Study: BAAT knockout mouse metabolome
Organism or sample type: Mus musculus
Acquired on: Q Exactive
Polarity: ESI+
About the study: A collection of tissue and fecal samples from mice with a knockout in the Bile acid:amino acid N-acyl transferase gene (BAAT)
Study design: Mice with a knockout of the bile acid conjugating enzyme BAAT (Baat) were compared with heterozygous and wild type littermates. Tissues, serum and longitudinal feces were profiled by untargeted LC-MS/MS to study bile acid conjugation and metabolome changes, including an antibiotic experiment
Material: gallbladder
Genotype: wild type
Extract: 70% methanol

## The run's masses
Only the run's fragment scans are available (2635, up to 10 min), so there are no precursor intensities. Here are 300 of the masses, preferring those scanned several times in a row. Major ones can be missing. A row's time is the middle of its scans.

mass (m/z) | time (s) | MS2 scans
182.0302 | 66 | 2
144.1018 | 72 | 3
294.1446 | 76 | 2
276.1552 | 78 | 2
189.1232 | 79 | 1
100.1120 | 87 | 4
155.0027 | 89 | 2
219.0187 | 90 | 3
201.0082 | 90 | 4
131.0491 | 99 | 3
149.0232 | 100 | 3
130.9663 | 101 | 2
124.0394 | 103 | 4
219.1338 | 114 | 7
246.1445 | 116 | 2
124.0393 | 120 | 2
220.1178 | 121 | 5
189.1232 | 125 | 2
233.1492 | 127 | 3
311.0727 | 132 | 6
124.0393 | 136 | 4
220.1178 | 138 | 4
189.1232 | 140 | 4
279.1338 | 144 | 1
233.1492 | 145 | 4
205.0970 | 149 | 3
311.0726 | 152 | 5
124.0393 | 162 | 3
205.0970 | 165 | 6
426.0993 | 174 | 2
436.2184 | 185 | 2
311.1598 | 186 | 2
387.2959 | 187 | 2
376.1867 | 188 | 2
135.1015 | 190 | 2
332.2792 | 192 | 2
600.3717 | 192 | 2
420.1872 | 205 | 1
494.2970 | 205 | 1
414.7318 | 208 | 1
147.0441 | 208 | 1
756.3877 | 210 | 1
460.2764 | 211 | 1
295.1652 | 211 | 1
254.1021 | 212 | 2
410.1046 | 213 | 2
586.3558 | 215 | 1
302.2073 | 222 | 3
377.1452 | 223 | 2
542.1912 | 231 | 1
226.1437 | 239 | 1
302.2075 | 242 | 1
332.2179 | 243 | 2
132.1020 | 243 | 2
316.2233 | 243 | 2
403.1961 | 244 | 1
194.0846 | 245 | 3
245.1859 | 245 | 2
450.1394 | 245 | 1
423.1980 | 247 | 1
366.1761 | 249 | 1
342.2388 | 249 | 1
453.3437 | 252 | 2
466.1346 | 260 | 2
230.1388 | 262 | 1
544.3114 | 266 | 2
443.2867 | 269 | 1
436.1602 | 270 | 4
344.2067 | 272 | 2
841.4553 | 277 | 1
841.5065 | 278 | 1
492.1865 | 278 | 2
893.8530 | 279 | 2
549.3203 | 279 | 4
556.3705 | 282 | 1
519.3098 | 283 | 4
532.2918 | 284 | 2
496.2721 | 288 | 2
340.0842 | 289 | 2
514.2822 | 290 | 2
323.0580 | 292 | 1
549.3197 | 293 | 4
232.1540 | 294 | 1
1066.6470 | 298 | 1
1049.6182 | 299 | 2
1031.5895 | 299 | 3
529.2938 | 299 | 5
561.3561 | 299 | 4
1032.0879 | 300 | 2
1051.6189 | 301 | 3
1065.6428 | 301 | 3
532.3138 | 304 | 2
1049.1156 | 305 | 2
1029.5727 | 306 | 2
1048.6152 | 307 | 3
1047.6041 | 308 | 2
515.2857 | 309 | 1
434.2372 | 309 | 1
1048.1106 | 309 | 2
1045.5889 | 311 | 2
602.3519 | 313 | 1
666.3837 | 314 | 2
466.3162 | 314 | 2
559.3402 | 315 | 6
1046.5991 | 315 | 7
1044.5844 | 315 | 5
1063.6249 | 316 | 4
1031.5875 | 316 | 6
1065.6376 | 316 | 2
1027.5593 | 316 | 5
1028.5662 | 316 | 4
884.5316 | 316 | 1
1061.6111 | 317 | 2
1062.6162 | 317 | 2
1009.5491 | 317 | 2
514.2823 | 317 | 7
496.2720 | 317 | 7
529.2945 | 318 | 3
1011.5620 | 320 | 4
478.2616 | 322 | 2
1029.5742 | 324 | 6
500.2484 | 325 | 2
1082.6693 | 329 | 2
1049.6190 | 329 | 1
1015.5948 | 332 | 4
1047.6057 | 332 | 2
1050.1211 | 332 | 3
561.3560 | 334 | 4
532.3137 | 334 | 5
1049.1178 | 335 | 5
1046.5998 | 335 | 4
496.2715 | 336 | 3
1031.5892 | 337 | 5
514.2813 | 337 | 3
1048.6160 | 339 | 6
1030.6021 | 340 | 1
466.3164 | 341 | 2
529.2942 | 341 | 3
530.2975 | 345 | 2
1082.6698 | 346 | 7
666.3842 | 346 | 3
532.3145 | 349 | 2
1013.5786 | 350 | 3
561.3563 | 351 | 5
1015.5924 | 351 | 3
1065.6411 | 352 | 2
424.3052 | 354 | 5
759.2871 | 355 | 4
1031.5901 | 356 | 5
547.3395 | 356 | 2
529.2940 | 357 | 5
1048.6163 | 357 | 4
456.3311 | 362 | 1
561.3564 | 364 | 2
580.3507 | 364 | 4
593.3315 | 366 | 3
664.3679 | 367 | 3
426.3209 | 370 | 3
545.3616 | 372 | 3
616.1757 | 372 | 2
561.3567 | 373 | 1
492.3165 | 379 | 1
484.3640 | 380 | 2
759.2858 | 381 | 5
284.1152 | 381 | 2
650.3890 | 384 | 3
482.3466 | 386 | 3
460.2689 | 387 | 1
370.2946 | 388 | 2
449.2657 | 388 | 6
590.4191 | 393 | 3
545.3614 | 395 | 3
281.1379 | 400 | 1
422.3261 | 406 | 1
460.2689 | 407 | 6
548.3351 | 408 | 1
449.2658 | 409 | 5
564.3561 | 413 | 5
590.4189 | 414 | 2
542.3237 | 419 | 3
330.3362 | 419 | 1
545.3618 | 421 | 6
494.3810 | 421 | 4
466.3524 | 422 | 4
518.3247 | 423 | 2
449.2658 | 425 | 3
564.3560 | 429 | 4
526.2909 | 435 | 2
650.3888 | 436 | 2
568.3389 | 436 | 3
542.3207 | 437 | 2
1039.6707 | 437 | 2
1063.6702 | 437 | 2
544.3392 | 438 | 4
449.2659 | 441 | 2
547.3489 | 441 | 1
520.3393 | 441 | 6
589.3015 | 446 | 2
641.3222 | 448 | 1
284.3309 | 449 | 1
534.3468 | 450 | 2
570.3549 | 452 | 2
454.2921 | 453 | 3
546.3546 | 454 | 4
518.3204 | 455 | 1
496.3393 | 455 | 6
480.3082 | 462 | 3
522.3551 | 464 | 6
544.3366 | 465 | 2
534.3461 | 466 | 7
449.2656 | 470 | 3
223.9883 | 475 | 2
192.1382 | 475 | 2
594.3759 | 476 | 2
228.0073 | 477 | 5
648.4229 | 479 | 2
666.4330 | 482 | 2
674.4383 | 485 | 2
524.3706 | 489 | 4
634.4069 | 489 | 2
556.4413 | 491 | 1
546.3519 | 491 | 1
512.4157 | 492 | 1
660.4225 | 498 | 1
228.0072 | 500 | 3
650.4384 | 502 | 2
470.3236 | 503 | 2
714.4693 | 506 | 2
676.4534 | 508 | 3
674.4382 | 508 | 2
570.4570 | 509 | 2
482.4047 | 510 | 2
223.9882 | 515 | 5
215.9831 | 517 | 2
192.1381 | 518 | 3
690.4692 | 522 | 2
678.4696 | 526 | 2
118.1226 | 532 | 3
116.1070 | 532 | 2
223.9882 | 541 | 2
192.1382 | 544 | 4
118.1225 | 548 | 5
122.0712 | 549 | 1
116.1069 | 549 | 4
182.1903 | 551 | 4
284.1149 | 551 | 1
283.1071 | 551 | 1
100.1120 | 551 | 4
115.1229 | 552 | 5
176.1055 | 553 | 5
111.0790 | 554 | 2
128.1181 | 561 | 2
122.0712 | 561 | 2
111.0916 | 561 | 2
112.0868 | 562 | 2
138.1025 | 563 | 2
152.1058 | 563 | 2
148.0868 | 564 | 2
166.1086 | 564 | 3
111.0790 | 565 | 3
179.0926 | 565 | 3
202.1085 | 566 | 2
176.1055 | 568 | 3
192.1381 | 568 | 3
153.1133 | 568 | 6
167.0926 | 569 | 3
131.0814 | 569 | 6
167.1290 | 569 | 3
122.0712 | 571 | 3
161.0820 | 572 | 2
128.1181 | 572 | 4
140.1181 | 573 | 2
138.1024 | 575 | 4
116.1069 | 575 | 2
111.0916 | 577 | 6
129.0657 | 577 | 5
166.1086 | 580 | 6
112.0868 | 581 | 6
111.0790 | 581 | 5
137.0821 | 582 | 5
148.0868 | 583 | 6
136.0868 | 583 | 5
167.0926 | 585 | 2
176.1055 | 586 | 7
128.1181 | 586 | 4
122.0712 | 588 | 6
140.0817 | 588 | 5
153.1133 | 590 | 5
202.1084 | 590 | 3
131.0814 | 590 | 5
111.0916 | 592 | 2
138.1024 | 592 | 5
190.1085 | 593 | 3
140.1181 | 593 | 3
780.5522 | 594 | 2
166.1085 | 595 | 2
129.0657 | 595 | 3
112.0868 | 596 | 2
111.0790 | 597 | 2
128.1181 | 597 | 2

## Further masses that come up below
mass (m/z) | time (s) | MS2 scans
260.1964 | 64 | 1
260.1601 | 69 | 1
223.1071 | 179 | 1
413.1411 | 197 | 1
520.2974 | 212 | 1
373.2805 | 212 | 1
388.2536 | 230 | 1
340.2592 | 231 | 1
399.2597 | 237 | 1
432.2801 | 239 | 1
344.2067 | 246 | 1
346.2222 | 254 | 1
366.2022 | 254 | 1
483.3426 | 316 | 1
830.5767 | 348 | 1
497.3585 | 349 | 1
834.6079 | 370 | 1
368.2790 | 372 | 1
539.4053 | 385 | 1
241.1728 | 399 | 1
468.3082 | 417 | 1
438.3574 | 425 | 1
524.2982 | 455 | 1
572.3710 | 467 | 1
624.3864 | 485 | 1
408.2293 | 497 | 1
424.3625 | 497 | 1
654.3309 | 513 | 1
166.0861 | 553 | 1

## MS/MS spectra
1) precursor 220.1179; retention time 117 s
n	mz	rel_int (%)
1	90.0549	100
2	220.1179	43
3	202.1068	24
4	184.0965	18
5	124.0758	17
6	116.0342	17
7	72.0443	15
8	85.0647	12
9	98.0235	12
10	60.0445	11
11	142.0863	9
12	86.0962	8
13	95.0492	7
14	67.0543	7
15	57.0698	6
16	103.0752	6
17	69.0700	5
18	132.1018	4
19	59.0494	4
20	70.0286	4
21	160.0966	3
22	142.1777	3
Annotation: Neutral formula C9H17NO5 ([M+H]+); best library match pantothenic acid, SMILES CC(C)(CO)C(O)C(=O)NCCC(=O)O.
Peak formulas, by exact mass:
57.0698 C4H9+
59.0494 C3H7O+
67.0543 C5H7+
69.0700 C5H9+
70.0286 C3H4NO+
72.0443 C3H6NO+
85.0647 C5H9O+
86.0962 C5H12N+
90.0549 C3H8NO2+
95.0492 C6H7O+
98.0235 C4H4NO2+
103.0752 C5H11O2+ (*C(O)C(C)(C)CO)
116.0342 C4H6NO3+ (*C(=O)NCCC(=O)O)
124.0758 C7H10NO+
142.0863 C7H12NO2+
160.0966 C7H14NO3+ (*CNC(=O)C(O)C(C)(C)CO)
184.0965 C9H14NO3+
202.1068 C9H16NO4+
220.1179 precursor

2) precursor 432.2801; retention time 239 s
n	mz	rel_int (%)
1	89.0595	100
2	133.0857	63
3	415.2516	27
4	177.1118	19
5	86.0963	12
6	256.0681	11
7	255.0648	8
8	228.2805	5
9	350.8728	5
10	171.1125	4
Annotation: Likely Nonaethylene glycol, OCCOCCOCCOCCOCCOCCOCCOCCOCCO (C18H38O10, [M+NH4]+).
Peak formulas, by exact mass:
89.0595 C4H9O2+ (*CCOCCO)
133.0857 C6H13O3+ (*CCOCCOCCO)
177.1118 C8H17O4+ (*CCOCCOCCOCCO)
Structure candidates for C18H38O10 [M+NH4]+, most likely first:
0.86 Nonaethylene glycol, OCCOCCOCCOCCOCCOCCOCCOCCOCCO
0.14 not listed

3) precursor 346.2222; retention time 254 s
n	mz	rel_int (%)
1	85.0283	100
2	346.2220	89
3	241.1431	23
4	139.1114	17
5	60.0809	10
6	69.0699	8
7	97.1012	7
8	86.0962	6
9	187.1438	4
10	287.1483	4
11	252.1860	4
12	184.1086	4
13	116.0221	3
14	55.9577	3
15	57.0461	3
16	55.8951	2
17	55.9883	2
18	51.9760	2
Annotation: Fragments are those of a acylcarnitine. Mass fits CAR 10:1;O2, C17H31NO6, as [M+H]+.
Peak formulas, by exact mass:
60.0809 C3H10N+
69.0699 C5H9+
85.0283 C4H5O2+
86.0962 C5H12N+
97.1012 C7H13+
139.1114 C9H15O+
241.1431 C13H21O4+
346.2220 precursor

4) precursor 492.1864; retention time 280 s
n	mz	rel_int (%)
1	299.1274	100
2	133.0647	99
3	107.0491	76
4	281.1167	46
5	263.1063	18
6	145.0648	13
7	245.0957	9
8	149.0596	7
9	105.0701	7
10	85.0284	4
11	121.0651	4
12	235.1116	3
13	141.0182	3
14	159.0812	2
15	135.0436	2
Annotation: [M+NH4]+ of C24H26O10; a weak lead is Enterolactone 3''-glucuronide, O=C1OCC(Cc2cccc(OC3OC(C(=O)O)C(O)C(O)C3O)c2)C1Cc1cccc(O)c1 or something close to it.
Peak formulas, by exact mass:
105.0701 C8H9+
107.0491 C7H7O+
133.0647 C9H9O+
145.0648 C10H9O+
149.0596 C9H9O2+
245.0957 C18H13O+
263.1063 C18H15O2+
281.1167 C18H17O3+
299.1274 C18H19O4+
Structure candidates for C24H26O10 [M+NH4]+, most likely first:
0.26 Enterolactone 3''-glucuronide, O=C1OCC(Cc2cccc(OC3OC(C(=O)O)C(O)C(O)C3O)c2)C1Cc1cccc(O)c1
0.24 Enterolactone 3'-glucuronide, O=C1OCC(Cc2cccc(O)c2)C1Cc1cccc(OC2OC(C(=O)O)C(O)C(O)C2O)c1
0.50 not listed

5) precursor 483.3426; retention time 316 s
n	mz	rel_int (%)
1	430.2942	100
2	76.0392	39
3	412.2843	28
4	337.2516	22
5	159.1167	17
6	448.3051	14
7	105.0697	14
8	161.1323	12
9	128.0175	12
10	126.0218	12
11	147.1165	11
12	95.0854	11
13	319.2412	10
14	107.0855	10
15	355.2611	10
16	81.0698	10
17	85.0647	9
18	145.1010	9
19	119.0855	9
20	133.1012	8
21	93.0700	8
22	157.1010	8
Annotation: Likely glycohyocholic acid, CC(CCC(=O)NCC(=O)O)C1CCC2C3C(O)C(O)C4CC(O)CCC4(C)C3CCC12C or a close isomer (C26H43NO6, [M+NH4]+).
Peak formulas, by exact mass:
76.0392 C2H6NO2+
81.0698 C6H9+
85.0647 C5H9O+
93.0700 C7H9+
95.0854 C7H11+
105.0697 C8H9+
107.0855 C8H11+
119.0855 C9H11+
133.1012 C10H13+
145.1010 C11H13+
147.1165 C11H15+
157.1010 C12H13+
159.1167 C12H15+
161.1323 C12H17+
319.2412 C24H31+
337.2516 C24H33O+
412.2843 C26H38NO3+
430.2942 C26H40NO4+
448.3051 C26H42NO5+
Structure candidates for C26H43NO6 [M+NH4]+, most likely first:
0.43 glycohyocholic acid, CC(CCC(=O)NCC(=O)O)C1CCC2C3C(O)C(O)C4CC(O)CCC4(C)C3CCC12C
0.06 CC(CCC(=O)NCC(=O)O)C1CCC2C3(O)CCC4CC(O)CCC4(C)C3CC(O)C12C
0.05 CC(CCC(=O)NCC(=O)O)C1CCC2C3CC(O)C4(O)CC(O)CCC4(C)C3CCC12C
0.46 not listed

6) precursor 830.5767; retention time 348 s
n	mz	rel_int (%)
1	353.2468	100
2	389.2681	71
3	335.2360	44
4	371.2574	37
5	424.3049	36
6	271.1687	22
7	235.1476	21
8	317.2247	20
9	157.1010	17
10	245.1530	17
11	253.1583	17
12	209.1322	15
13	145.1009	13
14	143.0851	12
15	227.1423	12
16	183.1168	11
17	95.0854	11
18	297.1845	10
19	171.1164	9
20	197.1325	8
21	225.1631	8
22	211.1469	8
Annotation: [2M+NH4]+ of C24H38O5; best candidate, uncertain: 3-Dehydrocholic acid, CC(CCC(=O)O)C1CCC2C3C(O)CC4CC(=O)CCC4(C)C3CC(O)C12C. This ion alone may not settle the call.
Peak formulas, by exact mass:
95.0854 C7H11+
143.0851 C11H11+
145.1009 C11H13+
157.1010 C12H13+
171.1164 C13H15+
183.1168 C14H15+
197.1325 C15H17+
209.1322 C16H17+
225.1631 C17H21+
227.1423 C16H19O+
235.1476 C18H19+
245.1530 C16H21O2+
253.1583 C18H21O+
271.1687 C18H23O2+
297.1845 C20H25O2+
335.2360 C24H31O+
353.2468 C24H33O2+
371.2574 C24H35O3+
389.2681 C24H37O4+
424.3049 C24H42NO5+

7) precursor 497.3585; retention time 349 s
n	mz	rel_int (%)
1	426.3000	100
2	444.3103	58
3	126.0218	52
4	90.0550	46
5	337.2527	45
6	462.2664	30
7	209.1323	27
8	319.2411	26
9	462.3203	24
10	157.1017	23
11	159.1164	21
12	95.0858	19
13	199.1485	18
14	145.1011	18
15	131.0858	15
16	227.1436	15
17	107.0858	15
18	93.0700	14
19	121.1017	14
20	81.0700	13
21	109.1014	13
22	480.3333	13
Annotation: [M+NH4]+ of C27H45NO6; a weak lead is CC(CCC(=O)NCCC(=O)O)C1CCC2C3C(O)CC4CC(O)CCC4(C)C3CC(O)C12C or something close to it.
Peak formulas, by exact mass:
81.0700 C6H9+
90.0550 C3H8NO2+
93.0700 C7H9+
95.0858 C7H11+
107.0858 C8H11+
109.1014 C8H13+
121.1017 C9H13+
131.0858 C10H11+
145.1011 C11H13+
157.1017 C12H13+
159.1164 C12H15+
199.1485 C15H19+
209.1323 C16H17+
227.1436 C16H19O+
319.2411 C24H31+
337.2527 C24H33O+
426.3000 C27H40NO3+
444.3103 C27H42NO4+
462.3203 C27H44NO5+

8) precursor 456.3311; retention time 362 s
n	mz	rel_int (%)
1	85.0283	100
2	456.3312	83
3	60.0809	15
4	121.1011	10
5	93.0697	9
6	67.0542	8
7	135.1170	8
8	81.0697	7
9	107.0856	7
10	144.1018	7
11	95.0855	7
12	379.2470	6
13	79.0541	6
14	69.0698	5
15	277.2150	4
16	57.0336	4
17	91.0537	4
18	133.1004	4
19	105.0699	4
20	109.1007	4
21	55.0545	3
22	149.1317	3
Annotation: Lipid: CAR 18:2;O2 (C25H45NO6, [M+H]+).
Peak formulas, by exact mass:
57.0336 C3H5O+
60.0809 C3H10N+
67.0542 C5H7+
69.0698 C5H9+
79.0541 C6H7+
81.0697 C6H9+
85.0283 C4H5O2+
91.0537 C7H7+
93.0697 C7H9+
95.0855 C7H11+
107.0856 C8H11+
121.1011 C9H13+
135.1170 C10H15+
144.1018 C7H14NO2+
277.2150 C18H29O2+
379.2470 C22H35O5+
456.3312 precursor

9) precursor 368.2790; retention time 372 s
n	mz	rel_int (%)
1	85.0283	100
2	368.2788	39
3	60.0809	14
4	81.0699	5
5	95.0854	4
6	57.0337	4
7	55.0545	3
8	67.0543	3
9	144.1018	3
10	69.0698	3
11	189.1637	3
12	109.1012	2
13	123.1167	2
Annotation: Lipid: CAR 14:2 (C21H37NO4, [M+H]+).
Peak formulas, by exact mass:
60.0809 C3H10N+
81.0699 C6H9+
85.0283 C4H5O2+
368.2788 precursor

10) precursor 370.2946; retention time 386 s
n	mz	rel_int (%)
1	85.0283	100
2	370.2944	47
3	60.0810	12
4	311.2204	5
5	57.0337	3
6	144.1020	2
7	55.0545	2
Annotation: Fragments are those of a acylcarnitine. Mass fits CAR 14:1, C21H39NO4, as [M+H]+.
Peak formulas, by exact mass:
60.0810 C3H10N+
85.0283 C4H5O2+
311.2204 C18H31O4+
370.2944 precursor

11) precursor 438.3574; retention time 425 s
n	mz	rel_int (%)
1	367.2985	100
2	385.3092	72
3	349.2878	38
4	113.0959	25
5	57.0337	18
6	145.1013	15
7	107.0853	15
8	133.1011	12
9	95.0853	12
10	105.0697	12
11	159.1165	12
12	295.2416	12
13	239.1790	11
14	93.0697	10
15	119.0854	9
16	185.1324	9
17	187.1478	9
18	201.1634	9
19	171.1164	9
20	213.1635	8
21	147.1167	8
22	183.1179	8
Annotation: [M+NH4]+ of C26H44O4; a weak lead is CCC(=O)CCC(C)C1CCC2C3C(O)CC4CC(O)CCC4(C)C3CC(O)C12C or something close to it. Class: Steroids and steroid derivatives.
Peak formulas, by exact mass:
57.0337 C3H5O+
93.0697 C7H9+
95.0853 C7H11+
105.0697 C8H9+
107.0853 C8H11+
113.0959 C7H13O+
119.0854 C9H11+
133.1011 C10H13+
145.1013 C11H13+
147.1167 C11H15+
159.1165 C12H15+
171.1164 C13H15+
185.1324 C14H17+
187.1478 C14H19+
201.1634 C15H21+
213.1635 C16H21+
239.1790 C18H23+
349.2878 C26H37+
367.2985 C26H39O+
385.3092 C26H41O2+
Structure candidates for C26H44O4 [M+NH4]+, most likely first:
0.40 CCC(=O)CCC(C)C1CCC2C3C(O)CC4CC(O)CCC4(C)C3CC(O)C12C
0.07 CC(C=O)CC(C)C1CCC2C3C(O)C(C)C4CC(O)CCC4(C)C3CC(O)C12C
0.04 CC(=O)CCC(C)C1CCC2C3C(O)CC4(C)CC(O)CCC4(C)C3CC(O)C12C
0.04 CCC(=O)CCC(C)C1CCC2C3CC(O)C4CC(O)CCC4(C)C3CC(O)C12C
0.45 not listed

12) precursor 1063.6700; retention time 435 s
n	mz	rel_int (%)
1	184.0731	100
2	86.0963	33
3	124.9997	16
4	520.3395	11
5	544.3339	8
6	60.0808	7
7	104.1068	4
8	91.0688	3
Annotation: A weak lead: LPC 19:3, C27H50NO7P, [2M+H]+. This ion alone may not settle the call.
Peak formulas, by exact mass:
60.0808 C3H10N+
86.0963 C5H12N+
124.9997 C2H6O4P+
184.0731 C5H15NO4P+

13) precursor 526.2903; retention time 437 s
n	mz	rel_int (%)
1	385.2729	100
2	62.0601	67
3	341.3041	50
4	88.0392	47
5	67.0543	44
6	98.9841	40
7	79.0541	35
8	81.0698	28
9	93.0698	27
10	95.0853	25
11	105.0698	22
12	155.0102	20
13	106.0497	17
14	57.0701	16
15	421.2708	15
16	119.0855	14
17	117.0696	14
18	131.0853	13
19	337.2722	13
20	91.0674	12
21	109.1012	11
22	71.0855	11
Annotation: [M+H]+ of LPE 22:6, C27H44NO7P (rule-based lipid annotation).
Peak formulas, by exact mass:
57.0701 C4H9+
62.0601 C2H8NO+
67.0543 C5H7+
71.0855 C5H11+
79.0541 C6H7+
81.0698 C6H9+
88.0392 C3H6NO2+
93.0698 C7H9+
95.0853 C7H11+
98.9841 H4O4P+
105.0698 C8H9+
106.0497 C3H8NO3+
109.1012 C8H13+
117.0696 C9H9+
119.0855 C9H11+
131.0853 C10H11+
155.0102 C3H8O5P+
341.3041 C21H41O3+
385.2729 C25H37O3+
421.2708 C21H42O6P+

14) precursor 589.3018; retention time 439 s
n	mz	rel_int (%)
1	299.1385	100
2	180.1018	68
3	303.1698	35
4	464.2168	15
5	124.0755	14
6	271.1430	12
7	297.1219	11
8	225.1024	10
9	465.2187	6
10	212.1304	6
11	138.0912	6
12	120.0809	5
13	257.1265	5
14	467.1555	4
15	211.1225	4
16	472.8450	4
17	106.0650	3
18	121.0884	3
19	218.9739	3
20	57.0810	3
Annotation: [M+H]+ of C33H40N4O6; a weak lead is C=CC1=C(C)C(Cc2[nH]c(Cc3[nH]c(C=C4NC(=O)C(C)=C4CC)c(C)c3CCC(=O)O)c(CCC(=O)O)c2C)NC1=O or something close to it.
Peak formulas, by exact mass:
120.0809 C8H10N+
124.0755 C7H10NO+
138.0912 C8H12NO+
180.1018 C10H14NO2+
211.1225 C14H15N2+
225.1024 C14H13N2O+
271.1430 C16H19N2O2+
299.1385 C17H19N2O3+
303.1698 C17H23N2O3+
464.2168 C26H30N3O5+

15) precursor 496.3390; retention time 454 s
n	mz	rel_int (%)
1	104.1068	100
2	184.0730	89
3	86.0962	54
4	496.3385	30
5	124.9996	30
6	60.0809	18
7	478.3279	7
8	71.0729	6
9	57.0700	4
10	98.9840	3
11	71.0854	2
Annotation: lysophosphatidylcholine; LPC 16:0; C24H50NO7P; [M+H]+.
Peak formulas, by exact mass:
57.0700 C4H9+
60.0809 C3H10N+
86.0962 C5H12N+
104.1068 C5H14NO+
124.9996 C2H6O4P+
184.0730 C5H15NO4P+
478.3279 C24H49NO6P+
496.3385 precursor

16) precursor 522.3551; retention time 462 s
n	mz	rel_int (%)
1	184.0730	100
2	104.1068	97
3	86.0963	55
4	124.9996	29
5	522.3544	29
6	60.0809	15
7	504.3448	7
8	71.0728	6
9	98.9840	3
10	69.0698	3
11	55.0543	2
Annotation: [M+H]+ of LPC 18:1, C26H52NO7P (rule-based lipid annotation).
Peak formulas, by exact mass:
60.0809 C3H10N+
86.0963 C5H12N+
104.1068 C5H14NO+
124.9996 C2H6O4P+
184.0730 C5H15NO4P+
504.3448 C26H51NO6P+
522.3544 precursor

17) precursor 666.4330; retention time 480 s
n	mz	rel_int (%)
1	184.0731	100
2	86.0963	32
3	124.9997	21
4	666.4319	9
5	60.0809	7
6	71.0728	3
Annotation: A weak lead: PC 25:1;O2, C33H64NO10P, [M+H]+.
Peak formulas, by exact mass:
60.0809 C3H10N+
86.0963 C5H12N+
124.9997 C2H6O4P+
184.0731 C5H15NO4P+
666.4319 precursor

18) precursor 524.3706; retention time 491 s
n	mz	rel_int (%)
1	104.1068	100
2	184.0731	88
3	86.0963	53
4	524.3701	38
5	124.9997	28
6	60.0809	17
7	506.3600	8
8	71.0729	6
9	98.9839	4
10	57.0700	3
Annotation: lysophosphatidylcholine; LPC 18:0; C26H54NO7P; [M+H]+.
Peak formulas, by exact mass:
60.0809 C3H10N+
86.0963 C5H12N+
104.1068 C5H14NO+
124.9997 C2H6O4P+
184.0731 C5H15NO4P+
506.3600 C26H53NO6P+
524.3701 precursor

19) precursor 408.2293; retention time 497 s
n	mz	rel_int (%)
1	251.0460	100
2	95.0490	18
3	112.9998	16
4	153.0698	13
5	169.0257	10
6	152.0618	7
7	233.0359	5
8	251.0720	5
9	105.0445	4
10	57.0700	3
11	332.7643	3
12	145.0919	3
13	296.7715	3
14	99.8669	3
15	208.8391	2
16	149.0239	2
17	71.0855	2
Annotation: [M+NH4]+ of C22H31O4P. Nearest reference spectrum Isodecyl diphenyl phosphate, O(c1ccccc1)P(=O)(OCCCCCCCC(C)C)Oc1ccccc1; the fit is partial, so an isomer is as likely.
Peak formulas, by exact mass:
95.0490 C6H7O+
153.0698 C12H9+
251.0460 C12H12O4P+

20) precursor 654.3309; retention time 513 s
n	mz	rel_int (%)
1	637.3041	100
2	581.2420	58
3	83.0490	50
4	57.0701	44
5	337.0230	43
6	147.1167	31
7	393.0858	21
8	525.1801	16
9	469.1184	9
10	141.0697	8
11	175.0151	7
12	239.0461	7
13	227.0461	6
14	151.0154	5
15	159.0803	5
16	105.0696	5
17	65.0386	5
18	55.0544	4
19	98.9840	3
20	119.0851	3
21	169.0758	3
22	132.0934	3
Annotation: [M+NH4]+ of C33H50O8P2; best candidate, uncertain: CC(C)(C)c1ccc(OP2(=O)OCC3(CO2)COP(=O)(Oc2ccc(C(C)(C)C)cc2C(C)(C)C)OC3)c(C(C)(C)C)c1.
Peak formulas, by exact mass:
55.0544 C4H7+
57.0701 C4H9+
65.0386 C5H5+
83.0490 C5H7O+
105.0696 C8H9+
141.0697 C11H9+
147.1167 C11H15+
151.0154 C4H8O4P+
159.0803 C11H11O+
175.0151 C6H8O4P+
227.0461 C10H12O4P+
239.0461 C11H12O4P+
337.0230 C11H15O8P2+
393.0858 C15H23O8P2+
469.1184 C21H27O8P2+
525.1801 C25H35O8P2+
581.2420 C29H43O8P2+
637.3041 C33H51O8P2+
Structure candidates for C33H50O8P2 [M+NH4]+, most likely first:
0.51 CC(C)(C)c1ccc(OP2(=O)OCC3(CO2)COP(=O)(Oc2ccc(C(C)(C)C)cc2C(C)(C)C)OC3)c(C(C)(C)C)c1
0.49 not listed

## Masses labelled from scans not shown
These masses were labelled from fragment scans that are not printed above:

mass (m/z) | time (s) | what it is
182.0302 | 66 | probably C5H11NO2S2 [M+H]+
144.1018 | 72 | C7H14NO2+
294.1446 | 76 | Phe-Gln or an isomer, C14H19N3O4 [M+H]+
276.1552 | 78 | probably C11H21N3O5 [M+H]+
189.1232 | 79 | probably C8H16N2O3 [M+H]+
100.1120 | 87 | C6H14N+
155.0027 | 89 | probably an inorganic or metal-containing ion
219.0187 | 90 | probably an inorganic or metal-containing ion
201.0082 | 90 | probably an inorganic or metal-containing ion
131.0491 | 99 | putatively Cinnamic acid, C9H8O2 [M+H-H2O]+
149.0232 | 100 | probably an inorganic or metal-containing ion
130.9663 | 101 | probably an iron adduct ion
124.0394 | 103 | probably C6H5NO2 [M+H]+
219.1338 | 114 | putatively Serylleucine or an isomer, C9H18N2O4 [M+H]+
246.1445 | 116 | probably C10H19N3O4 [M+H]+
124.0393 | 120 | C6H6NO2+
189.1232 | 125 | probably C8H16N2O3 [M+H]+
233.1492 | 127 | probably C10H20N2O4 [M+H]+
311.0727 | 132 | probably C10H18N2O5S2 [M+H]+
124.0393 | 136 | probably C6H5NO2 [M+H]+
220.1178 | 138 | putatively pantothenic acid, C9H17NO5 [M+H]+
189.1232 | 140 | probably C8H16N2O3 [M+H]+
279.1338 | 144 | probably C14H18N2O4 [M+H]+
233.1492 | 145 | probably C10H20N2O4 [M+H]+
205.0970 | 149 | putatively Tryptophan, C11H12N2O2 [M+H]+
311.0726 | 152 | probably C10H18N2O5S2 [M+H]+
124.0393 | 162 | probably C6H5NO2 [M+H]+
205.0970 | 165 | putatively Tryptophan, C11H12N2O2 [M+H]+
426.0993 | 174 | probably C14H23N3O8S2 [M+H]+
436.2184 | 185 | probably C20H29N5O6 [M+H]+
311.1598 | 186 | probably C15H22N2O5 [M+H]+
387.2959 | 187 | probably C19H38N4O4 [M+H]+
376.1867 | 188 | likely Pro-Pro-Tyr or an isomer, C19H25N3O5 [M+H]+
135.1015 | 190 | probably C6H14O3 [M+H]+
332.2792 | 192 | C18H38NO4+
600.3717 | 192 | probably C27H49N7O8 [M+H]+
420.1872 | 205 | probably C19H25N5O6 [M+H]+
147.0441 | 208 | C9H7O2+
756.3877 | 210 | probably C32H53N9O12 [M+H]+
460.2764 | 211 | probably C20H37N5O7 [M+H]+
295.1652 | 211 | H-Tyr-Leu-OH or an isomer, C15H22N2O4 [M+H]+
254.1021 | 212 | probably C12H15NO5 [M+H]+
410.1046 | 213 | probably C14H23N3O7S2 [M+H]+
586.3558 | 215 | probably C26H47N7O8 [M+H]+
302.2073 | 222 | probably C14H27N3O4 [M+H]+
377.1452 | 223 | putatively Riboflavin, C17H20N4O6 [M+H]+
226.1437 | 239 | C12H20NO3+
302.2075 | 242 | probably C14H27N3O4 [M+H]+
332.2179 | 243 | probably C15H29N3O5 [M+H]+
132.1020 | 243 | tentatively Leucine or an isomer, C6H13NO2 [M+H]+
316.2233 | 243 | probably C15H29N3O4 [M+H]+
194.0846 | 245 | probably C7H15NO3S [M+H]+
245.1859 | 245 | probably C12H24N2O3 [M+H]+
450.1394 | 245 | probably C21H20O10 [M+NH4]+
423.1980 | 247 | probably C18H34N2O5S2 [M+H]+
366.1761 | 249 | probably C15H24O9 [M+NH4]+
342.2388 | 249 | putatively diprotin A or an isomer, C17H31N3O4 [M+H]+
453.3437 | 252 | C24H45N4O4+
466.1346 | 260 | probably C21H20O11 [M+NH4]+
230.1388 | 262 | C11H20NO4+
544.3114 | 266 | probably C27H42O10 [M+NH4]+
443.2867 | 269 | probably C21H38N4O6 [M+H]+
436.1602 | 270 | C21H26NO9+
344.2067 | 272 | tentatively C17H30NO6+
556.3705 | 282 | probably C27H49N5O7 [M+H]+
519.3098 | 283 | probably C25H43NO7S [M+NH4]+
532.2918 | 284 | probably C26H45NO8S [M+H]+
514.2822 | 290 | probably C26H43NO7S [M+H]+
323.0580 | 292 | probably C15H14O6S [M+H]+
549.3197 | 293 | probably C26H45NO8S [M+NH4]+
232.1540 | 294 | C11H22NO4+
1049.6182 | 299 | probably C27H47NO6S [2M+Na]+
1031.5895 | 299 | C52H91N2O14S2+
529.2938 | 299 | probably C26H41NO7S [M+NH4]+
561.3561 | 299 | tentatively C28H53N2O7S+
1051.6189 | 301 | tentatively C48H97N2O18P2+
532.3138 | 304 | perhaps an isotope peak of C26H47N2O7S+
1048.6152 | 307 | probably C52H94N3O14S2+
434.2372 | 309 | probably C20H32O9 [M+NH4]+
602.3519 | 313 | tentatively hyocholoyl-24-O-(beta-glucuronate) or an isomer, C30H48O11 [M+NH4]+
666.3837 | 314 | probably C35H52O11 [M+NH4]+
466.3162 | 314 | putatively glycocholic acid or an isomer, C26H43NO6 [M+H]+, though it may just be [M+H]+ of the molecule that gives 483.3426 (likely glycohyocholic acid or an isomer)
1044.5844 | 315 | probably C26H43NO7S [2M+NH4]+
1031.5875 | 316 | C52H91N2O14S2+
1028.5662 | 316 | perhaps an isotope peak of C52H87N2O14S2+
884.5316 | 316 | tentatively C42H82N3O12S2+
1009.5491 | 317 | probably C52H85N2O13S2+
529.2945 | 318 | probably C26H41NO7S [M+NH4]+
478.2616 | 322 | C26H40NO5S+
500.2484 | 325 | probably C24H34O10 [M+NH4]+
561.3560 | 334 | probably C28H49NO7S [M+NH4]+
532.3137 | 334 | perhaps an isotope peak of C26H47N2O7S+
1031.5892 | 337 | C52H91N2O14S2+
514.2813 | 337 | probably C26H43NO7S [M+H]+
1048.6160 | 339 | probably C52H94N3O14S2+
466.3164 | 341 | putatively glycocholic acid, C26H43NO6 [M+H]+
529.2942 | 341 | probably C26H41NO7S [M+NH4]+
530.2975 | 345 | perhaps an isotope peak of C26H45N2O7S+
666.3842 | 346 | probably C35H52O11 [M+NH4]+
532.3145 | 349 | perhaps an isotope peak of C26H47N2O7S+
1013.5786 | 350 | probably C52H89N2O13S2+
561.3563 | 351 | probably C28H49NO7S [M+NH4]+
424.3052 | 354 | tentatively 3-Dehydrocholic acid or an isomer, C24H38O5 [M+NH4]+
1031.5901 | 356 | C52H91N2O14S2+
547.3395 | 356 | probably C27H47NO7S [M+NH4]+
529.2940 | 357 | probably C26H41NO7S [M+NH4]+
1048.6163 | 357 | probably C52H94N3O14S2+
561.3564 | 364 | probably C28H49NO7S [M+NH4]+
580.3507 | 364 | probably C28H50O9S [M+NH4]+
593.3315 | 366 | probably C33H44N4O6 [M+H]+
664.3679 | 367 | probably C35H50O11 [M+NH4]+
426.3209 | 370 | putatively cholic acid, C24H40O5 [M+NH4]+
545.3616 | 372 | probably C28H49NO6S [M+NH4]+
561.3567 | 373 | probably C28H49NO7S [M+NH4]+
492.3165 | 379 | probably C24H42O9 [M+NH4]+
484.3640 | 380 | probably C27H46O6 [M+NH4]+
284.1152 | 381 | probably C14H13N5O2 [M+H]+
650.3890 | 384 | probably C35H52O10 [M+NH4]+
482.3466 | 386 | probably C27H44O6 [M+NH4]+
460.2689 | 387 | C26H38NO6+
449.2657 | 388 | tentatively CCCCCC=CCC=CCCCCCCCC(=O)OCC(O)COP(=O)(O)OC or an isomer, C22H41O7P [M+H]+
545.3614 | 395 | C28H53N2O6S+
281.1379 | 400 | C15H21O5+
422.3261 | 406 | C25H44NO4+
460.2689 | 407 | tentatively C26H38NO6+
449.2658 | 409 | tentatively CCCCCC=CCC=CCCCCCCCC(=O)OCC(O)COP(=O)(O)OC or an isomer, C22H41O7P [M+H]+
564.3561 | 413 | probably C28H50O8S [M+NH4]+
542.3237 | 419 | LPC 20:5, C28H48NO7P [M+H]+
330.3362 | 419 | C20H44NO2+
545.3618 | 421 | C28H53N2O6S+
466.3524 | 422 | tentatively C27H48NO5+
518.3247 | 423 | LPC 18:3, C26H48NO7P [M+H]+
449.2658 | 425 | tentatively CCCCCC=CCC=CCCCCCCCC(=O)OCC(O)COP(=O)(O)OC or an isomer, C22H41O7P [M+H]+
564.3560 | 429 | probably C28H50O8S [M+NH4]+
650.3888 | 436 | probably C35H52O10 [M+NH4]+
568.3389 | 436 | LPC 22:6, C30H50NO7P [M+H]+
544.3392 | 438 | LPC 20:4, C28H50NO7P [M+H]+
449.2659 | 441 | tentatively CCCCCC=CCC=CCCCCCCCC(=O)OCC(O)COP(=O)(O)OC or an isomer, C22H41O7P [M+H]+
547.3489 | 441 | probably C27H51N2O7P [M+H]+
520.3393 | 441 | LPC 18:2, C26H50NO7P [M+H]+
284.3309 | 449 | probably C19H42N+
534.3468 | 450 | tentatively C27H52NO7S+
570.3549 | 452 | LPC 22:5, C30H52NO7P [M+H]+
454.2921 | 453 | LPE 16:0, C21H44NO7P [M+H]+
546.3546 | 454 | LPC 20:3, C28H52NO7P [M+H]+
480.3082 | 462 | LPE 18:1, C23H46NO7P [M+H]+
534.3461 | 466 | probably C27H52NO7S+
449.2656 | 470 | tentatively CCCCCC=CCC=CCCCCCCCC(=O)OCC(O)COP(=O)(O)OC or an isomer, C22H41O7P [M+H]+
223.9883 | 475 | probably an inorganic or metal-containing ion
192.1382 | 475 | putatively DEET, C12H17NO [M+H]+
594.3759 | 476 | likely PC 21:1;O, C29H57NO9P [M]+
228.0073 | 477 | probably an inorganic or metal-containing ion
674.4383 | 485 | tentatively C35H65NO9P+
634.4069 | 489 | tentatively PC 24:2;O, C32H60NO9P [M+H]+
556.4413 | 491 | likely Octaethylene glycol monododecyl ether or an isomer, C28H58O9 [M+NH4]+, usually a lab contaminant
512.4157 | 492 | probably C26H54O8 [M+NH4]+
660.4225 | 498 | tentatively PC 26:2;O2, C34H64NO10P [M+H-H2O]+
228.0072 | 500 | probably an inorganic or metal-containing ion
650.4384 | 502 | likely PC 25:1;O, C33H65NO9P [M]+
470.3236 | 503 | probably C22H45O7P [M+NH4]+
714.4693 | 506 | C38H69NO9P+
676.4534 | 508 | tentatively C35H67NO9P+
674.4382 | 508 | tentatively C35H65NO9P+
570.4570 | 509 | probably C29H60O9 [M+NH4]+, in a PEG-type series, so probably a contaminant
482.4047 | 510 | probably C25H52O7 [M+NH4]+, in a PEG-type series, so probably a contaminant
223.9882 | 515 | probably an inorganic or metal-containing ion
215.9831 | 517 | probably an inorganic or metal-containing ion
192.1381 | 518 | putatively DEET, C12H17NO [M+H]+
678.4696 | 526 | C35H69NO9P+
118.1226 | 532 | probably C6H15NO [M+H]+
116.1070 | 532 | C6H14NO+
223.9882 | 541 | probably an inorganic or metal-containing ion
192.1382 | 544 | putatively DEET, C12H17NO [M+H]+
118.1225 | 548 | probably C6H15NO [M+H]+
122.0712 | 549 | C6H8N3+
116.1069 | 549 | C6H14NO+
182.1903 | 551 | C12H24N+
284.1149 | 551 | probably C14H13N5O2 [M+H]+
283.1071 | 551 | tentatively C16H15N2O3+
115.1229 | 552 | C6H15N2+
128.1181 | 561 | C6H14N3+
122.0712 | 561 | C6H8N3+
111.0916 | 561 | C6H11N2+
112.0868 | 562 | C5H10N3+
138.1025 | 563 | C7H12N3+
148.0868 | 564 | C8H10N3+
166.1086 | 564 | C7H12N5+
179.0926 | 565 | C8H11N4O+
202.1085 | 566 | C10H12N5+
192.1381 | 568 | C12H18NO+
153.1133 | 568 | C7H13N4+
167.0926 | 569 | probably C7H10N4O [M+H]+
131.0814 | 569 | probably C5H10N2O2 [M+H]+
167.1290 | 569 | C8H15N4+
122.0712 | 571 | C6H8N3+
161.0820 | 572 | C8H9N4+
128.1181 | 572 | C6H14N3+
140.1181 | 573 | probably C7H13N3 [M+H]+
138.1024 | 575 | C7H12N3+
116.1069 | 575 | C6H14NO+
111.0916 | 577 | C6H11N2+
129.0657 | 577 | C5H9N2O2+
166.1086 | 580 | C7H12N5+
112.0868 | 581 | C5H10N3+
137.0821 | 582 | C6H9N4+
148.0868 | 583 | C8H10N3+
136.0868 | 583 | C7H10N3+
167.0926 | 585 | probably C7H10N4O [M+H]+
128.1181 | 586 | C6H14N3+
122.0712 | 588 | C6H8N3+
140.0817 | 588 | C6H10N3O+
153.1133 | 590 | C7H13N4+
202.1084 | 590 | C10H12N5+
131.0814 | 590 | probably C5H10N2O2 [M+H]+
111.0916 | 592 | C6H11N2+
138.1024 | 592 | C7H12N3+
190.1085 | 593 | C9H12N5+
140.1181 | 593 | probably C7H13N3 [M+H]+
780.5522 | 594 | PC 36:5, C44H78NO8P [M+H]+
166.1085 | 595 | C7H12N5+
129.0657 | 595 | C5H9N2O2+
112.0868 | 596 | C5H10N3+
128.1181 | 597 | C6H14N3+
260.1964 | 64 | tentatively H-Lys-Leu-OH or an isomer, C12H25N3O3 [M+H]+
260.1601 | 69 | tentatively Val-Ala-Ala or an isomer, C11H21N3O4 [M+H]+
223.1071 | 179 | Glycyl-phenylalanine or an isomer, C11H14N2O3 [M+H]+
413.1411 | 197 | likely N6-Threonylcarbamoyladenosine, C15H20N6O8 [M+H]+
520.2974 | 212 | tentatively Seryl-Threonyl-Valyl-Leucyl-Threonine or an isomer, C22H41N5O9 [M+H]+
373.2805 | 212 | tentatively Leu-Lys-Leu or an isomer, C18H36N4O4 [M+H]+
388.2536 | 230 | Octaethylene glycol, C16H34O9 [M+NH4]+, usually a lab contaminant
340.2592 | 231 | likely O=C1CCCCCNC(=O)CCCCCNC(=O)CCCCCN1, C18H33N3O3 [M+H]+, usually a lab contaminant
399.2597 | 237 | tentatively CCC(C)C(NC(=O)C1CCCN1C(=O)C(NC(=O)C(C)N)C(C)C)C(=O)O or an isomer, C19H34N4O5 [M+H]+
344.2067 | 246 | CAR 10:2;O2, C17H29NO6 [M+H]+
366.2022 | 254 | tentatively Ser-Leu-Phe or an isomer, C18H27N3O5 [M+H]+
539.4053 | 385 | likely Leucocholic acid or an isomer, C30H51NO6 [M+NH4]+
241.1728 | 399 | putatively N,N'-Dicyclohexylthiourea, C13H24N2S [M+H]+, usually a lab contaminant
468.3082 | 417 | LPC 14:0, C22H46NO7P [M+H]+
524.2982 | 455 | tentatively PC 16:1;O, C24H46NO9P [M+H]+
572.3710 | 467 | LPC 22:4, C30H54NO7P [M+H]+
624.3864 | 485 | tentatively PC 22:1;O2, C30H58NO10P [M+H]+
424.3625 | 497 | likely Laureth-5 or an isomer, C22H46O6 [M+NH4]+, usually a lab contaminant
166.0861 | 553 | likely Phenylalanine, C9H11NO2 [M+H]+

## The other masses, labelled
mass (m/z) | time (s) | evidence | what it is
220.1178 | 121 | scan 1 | putatively pantothenic acid, C9H17NO5 [M+H]+
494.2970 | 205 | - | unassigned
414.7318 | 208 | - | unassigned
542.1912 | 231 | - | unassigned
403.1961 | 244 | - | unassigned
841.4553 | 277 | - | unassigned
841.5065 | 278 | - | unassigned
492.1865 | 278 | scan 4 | tentatively Enterolactone 3''-glucuronide or an isomer, C24H26O10 [M+NH4]+
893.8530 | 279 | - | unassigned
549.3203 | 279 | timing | probably [M+NH4]+ of the molecule that gives 532.2918 (C26H45NO8S)
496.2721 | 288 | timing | probably [M+H-H2O]+ of the molecule that gives 514.2822 (C26H43NO7S)
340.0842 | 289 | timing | probably [M+NH4]+ of the molecule that gives 323.0580 (C15H14O6S)
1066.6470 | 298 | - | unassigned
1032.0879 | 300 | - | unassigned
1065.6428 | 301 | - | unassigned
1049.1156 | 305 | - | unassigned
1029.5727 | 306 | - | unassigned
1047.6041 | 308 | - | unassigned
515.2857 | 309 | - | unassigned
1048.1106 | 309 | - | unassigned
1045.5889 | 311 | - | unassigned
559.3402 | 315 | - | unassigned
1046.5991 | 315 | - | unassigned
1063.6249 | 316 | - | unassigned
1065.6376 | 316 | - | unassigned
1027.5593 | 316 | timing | probably [2M+H]+ of the molecule that gives 1044.5844 (C26H43NO7S)
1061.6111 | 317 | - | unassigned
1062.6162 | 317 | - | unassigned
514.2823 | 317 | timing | probably [M+H]+ of the molecule that gives 1044.5844 (C26H43NO7S)
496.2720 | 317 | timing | probably [M+H-H2O]+ of the molecule that gives 1044.5844 (C26H43NO7S)
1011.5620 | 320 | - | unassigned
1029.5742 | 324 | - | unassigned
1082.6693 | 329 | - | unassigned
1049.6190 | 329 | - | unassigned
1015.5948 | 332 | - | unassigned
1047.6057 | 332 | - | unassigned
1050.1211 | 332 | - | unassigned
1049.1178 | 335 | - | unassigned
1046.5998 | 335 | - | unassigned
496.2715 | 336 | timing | probably [M+H-H2O]+ of the molecule that gives 514.2813 (C26H43NO7S)
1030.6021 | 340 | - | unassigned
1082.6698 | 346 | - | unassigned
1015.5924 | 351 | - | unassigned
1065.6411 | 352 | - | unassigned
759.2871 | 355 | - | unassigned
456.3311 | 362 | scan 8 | CAR 18:2;O2, C25H45NO6 [M+H]+
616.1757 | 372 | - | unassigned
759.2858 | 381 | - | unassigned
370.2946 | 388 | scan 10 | CAR 14:1, C21H39NO4 [M+H]+
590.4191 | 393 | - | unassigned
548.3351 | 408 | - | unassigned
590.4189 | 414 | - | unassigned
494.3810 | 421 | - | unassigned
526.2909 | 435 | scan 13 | LPE 22:6, C27H44NO7P [M+H]+
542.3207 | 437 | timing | probably [M+Na]+ of the molecule that gives 520.3393 (LPC 18:2)
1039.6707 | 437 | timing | probably [2M+H]+ of the molecule that gives 520.3393 (LPC 18:2)
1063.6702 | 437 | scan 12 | tentatively LPC 19:3, C27H50NO7P [2M+H]+
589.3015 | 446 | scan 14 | tentatively C=CC1=C(C)C(Cc2[nH]c(Cc3[nH]c(C=C4NC(=O)C(C)=C4CC)c(C)c3CCC(=O)O)c(CCC(=O)O)c2C)NC1=O or an isomer, C33H40N4O6 [M+H]+
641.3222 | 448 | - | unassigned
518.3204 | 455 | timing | probably [M+Na]+ of the molecule that gives 496.3393 (LPC 16:0)
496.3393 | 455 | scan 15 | LPC 16:0, C24H50NO7P [M+H]+
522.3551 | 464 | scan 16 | LPC 18:1, C26H52NO7P [M+H]+
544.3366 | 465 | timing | probably [M+Na]+ of the molecule that gives 522.3551 (LPC 18:1)
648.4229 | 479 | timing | probably [M+H-H2O]+ of the molecule that gives 666.4330 (tentatively PC 25:1;O2)
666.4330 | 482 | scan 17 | tentatively PC 25:1;O2, C33H64NO10P [M+H]+
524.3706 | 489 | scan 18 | LPC 18:0, C26H54NO7P [M+H]+
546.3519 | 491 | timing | probably [M+Na]+ of the molecule that gives 524.3706 (LPC 18:0)
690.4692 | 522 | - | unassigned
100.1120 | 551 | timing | probably [M+H-H2O]+ of the molecule that gives 118.1225 (C6H15NO)
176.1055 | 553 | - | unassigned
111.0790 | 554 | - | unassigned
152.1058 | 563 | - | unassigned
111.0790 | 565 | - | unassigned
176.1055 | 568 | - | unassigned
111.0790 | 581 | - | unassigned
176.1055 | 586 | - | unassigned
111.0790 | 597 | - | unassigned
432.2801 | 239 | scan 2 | likely Nonaethylene glycol, C18H38O10 [M+NH4]+, usually a lab contaminant
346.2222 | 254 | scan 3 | CAR 10:1;O2, C17H31NO6 [M+H]+
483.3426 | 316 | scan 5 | likely glycohyocholic acid or an isomer, C26H43NO6 [M+NH4]+
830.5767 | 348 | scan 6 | tentatively 3-Dehydrocholic acid, C24H38O5 [2M+NH4]+
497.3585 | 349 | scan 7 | tentatively CC(CCC(=O)NCCC(=O)O)C1CCC2C3C(O)CC4CC(O)CCC4(C)C3CC(O)C12C or an isomer, C27H45NO6 [M+NH4]+
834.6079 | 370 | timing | probably [2M+NH4]+ of the molecule that gives 426.3209 (putatively cholic acid)
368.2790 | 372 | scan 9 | CAR 14:2, C21H37NO4 [M+H]+
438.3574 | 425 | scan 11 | tentatively CCC(=O)CCC(C)C1CCC2C3C(O)CC4CC(O)CCC4(C)C3CC(O)C12C or an isomer, C26H44O4 [M+NH4]+
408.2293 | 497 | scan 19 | tentatively Isodecyl diphenyl phosphate or an isomer, C22H31O4P [M+NH4]+, usually a lab contaminant
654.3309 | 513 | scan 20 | tentatively CC(C)(C)c1ccc(OP2(=O)OCC3(CO2)COP(=O)(Oc2ccc(C(C)(C)C)cc2C(C)(C)C)OC3)c(C(C)(C)C)c1, C33H50O8P2 [M+NH4]+, usually a lab contaminant

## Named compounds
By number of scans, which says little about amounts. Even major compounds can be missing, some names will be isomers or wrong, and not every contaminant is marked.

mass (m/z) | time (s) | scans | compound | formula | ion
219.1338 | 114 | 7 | putatively Serylleucine or an isomer | C9H18N2O4 | [M+H]+
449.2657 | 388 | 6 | tentatively CCCCCC=CCC=CCCCCCCCC(=O)OCC(O)COP(=O)(O)OC or an isomer | C22H41O7P | [M+H]+
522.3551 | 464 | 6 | LPC 18:1 | C26H52NO7P | [M+H]+
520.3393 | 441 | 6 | LPC 18:2 | C26H50NO7P | [M+H]+
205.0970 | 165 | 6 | putatively Tryptophan | C11H12N2O2 | [M+H]+
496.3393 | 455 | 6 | LPC 16:0 | C24H50NO7P | [M+H]+
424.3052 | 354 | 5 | tentatively 3-Dehydrocholic acid or an isomer | C24H38O5 | [M+NH4]+
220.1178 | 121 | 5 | putatively pantothenic acid | C9H17NO5 | [M+H]+
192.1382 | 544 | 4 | putatively DEET | C12H17NO | [M+H]+
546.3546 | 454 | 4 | LPC 20:3 | C28H52NO7P | [M+H]+
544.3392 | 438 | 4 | LPC 20:4 | C28H50NO7P | [M+H]+
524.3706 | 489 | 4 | LPC 18:0 | C26H54NO7P | [M+H]+
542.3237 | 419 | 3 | LPC 20:5 | C28H48NO7P | [M+H]+
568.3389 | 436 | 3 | LPC 22:6 | C30H50NO7P | [M+H]+
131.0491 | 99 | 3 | putatively Cinnamic acid | C9H8O2 | [M+H-H2O]+
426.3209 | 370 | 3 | putatively cholic acid | C24H40O5 | [M+NH4]+
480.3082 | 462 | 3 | LPE 18:1 | C23H46NO7P | [M+H]+
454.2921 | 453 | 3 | LPE 16:0 | C21H44NO7P | [M+H]+
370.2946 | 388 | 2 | CAR 14:1 | C21H39NO4 | [M+H]+
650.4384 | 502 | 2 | likely PC 25:1;O | C33H65NO9P | [M]+
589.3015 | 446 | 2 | tentatively C=CC1=C(C)C(Cc2[nH]c(Cc3[nH]c(C=C4NC(=O)C(C)=C4CC)c(C)c3CCC(=O)O)c(CCC(=O)O)c2C)NC1=O or an isomer | C33H40N4O6 | [M+H]+
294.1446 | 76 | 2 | Phe-Gln or an isomer | C14H19N3O4 | [M+H]+
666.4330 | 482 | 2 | tentatively PC 25:1;O2 | C33H64NO10P | [M+H]+
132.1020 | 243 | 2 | tentatively Leucine or an isomer | C6H13NO2 | [M+H]+
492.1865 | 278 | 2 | tentatively Enterolactone 3''-glucuronide or an isomer | C24H26O10 | [M+NH4]+
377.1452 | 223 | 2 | putatively Riboflavin | C17H20N4O6 | [M+H]+
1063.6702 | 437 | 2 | tentatively LPC 19:3 | C27H50NO7P | [2M+H]+
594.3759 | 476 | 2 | likely PC 21:1;O | C29H57NO9P | [M]+
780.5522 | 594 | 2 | PC 36:5 | C44H78NO8P | [M+H]+
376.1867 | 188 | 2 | likely Pro-Pro-Tyr or an isomer | C19H25N3O5 | [M+H]+
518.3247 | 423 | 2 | LPC 18:3 | C26H48NO7P | [M+H]+
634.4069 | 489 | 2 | tentatively PC 24:2;O | C32H60NO9P | [M+H]+
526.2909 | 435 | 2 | LPE 22:6 | C27H44NO7P | [M+H]+
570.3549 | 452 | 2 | LPC 22:5 | C30H52NO7P | [M+H]+
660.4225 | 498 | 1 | tentatively PC 26:2;O2 | C34H64NO10P | [M+H-H2O]+
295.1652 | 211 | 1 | H-Tyr-Leu-OH or an isomer | C15H22N2O4 | [M+H]+
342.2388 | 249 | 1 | putatively diprotin A or an isomer | C17H31N3O4 | [M+H]+
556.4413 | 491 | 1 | likely Octaethylene glycol monododecyl ether or an isomer, usually a lab contaminant | C28H58O9 | [M+NH4]+
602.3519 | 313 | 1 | tentatively hyocholoyl-24-O-(beta-glucuronate) or an isomer | C30H48O11 | [M+NH4]+
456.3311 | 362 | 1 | CAR 18:2;O2 | C25H45NO6 | [M+H]+
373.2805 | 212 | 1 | tentatively Leu-Lys-Leu or an isomer | C18H36N4O4 | [M+H]+
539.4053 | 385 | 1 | likely Leucocholic acid or an isomer | C30H51NO6 | [M+NH4]+
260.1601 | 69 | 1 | tentatively Val-Ala-Ala or an isomer | C11H21N3O4 | [M+H]+
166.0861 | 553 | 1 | likely Phenylalanine | C9H11NO2 | [M+H]+
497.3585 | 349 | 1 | tentatively CC(CCC(=O)NCCC(=O)O)C1CCC2C3C(O)CC4CC(O)CCC4(C)C3CC(O)C12C or an isomer | C27H45NO6 | [M+NH4]+
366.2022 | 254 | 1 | tentatively Ser-Leu-Phe or an isomer | C18H27N3O5 | [M+H]+
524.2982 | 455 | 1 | tentatively PC 16:1;O | C24H46NO9P | [M+H]+
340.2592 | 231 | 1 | likely O=C1CCCCCNC(=O)CCCCCNC(=O)CCCCCN1, usually a lab contaminant | C18H33N3O3 | [M+H]+
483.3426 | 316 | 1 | likely glycohyocholic acid or an isomer | C26H43NO6 | [M+NH4]+
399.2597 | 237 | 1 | tentatively CCC(C)C(NC(=O)C1CCCN1C(=O)C(NC(=O)C(C)N)C(C)C)C(=O)O or an isomer | C19H34N4O5 | [M+H]+
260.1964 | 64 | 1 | tentatively H-Lys-Leu-OH or an isomer | C12H25N3O3 | [M+H]+
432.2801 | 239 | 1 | likely Nonaethylene glycol, usually a lab contaminant | C18H38O10 | [M+NH4]+
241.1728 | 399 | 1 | putatively N,N'-Dicyclohexylthiourea, usually a lab contaminant | C13H24N2S | [M+H]+
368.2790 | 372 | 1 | CAR 14:2 | C21H37NO4 | [M+H]+
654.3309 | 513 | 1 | tentatively CC(C)(C)c1ccc(OP2(=O)OCC3(CO2)COP(=O)(Oc2ccc(C(C)(C)C)cc2C(C)(C)C)OC3)c(C(C)(C)C)c1, usually a lab contaminant | C33H50O8P2 | [M+NH4]+
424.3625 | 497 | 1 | likely Laureth-5 or an isomer, usually a lab contaminant | C22H46O6 | [M+NH4]+
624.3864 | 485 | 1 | tentatively PC 22:1;O2 | C30H58NO10P | [M+H]+
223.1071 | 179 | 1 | Glycyl-phenylalanine or an isomer | C11H14N2O3 | [M+H]+
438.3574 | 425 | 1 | tentatively CCC(=O)CCC(C)C1CCC2C3C(O)CC4CC(O)CCC4(C)C3CC(O)C12C or an isomer | C26H44O4 | [M+NH4]+
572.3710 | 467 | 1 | LPC 22:4 | C30H54NO7P | [M+H]+
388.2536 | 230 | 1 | Octaethylene glycol, usually a lab contaminant | C16H34O9 | [M+NH4]+
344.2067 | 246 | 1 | CAR 10:2;O2 | C17H29NO6 | [M+H]+
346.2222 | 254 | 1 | CAR 10:1;O2 | C17H31NO6 | [M+H]+
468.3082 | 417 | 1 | LPC 14:0 | C22H46NO7P | [M+H]+
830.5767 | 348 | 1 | tentatively 3-Dehydrocholic acid | C24H38O5 | [2M+NH4]+
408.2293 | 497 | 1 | tentatively Isodecyl diphenyl phosphate or an isomer, usually a lab contaminant | C22H31O4P | [M+NH4]+
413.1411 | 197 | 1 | likely N6-Threonylcarbamoyladenosine | C15H20N6O8 | [M+H]+
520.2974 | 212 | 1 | tentatively Seryl-Threonyl-Valyl-Leucyl-Threonine or an isomer | C22H41N5O9 | [M+H]+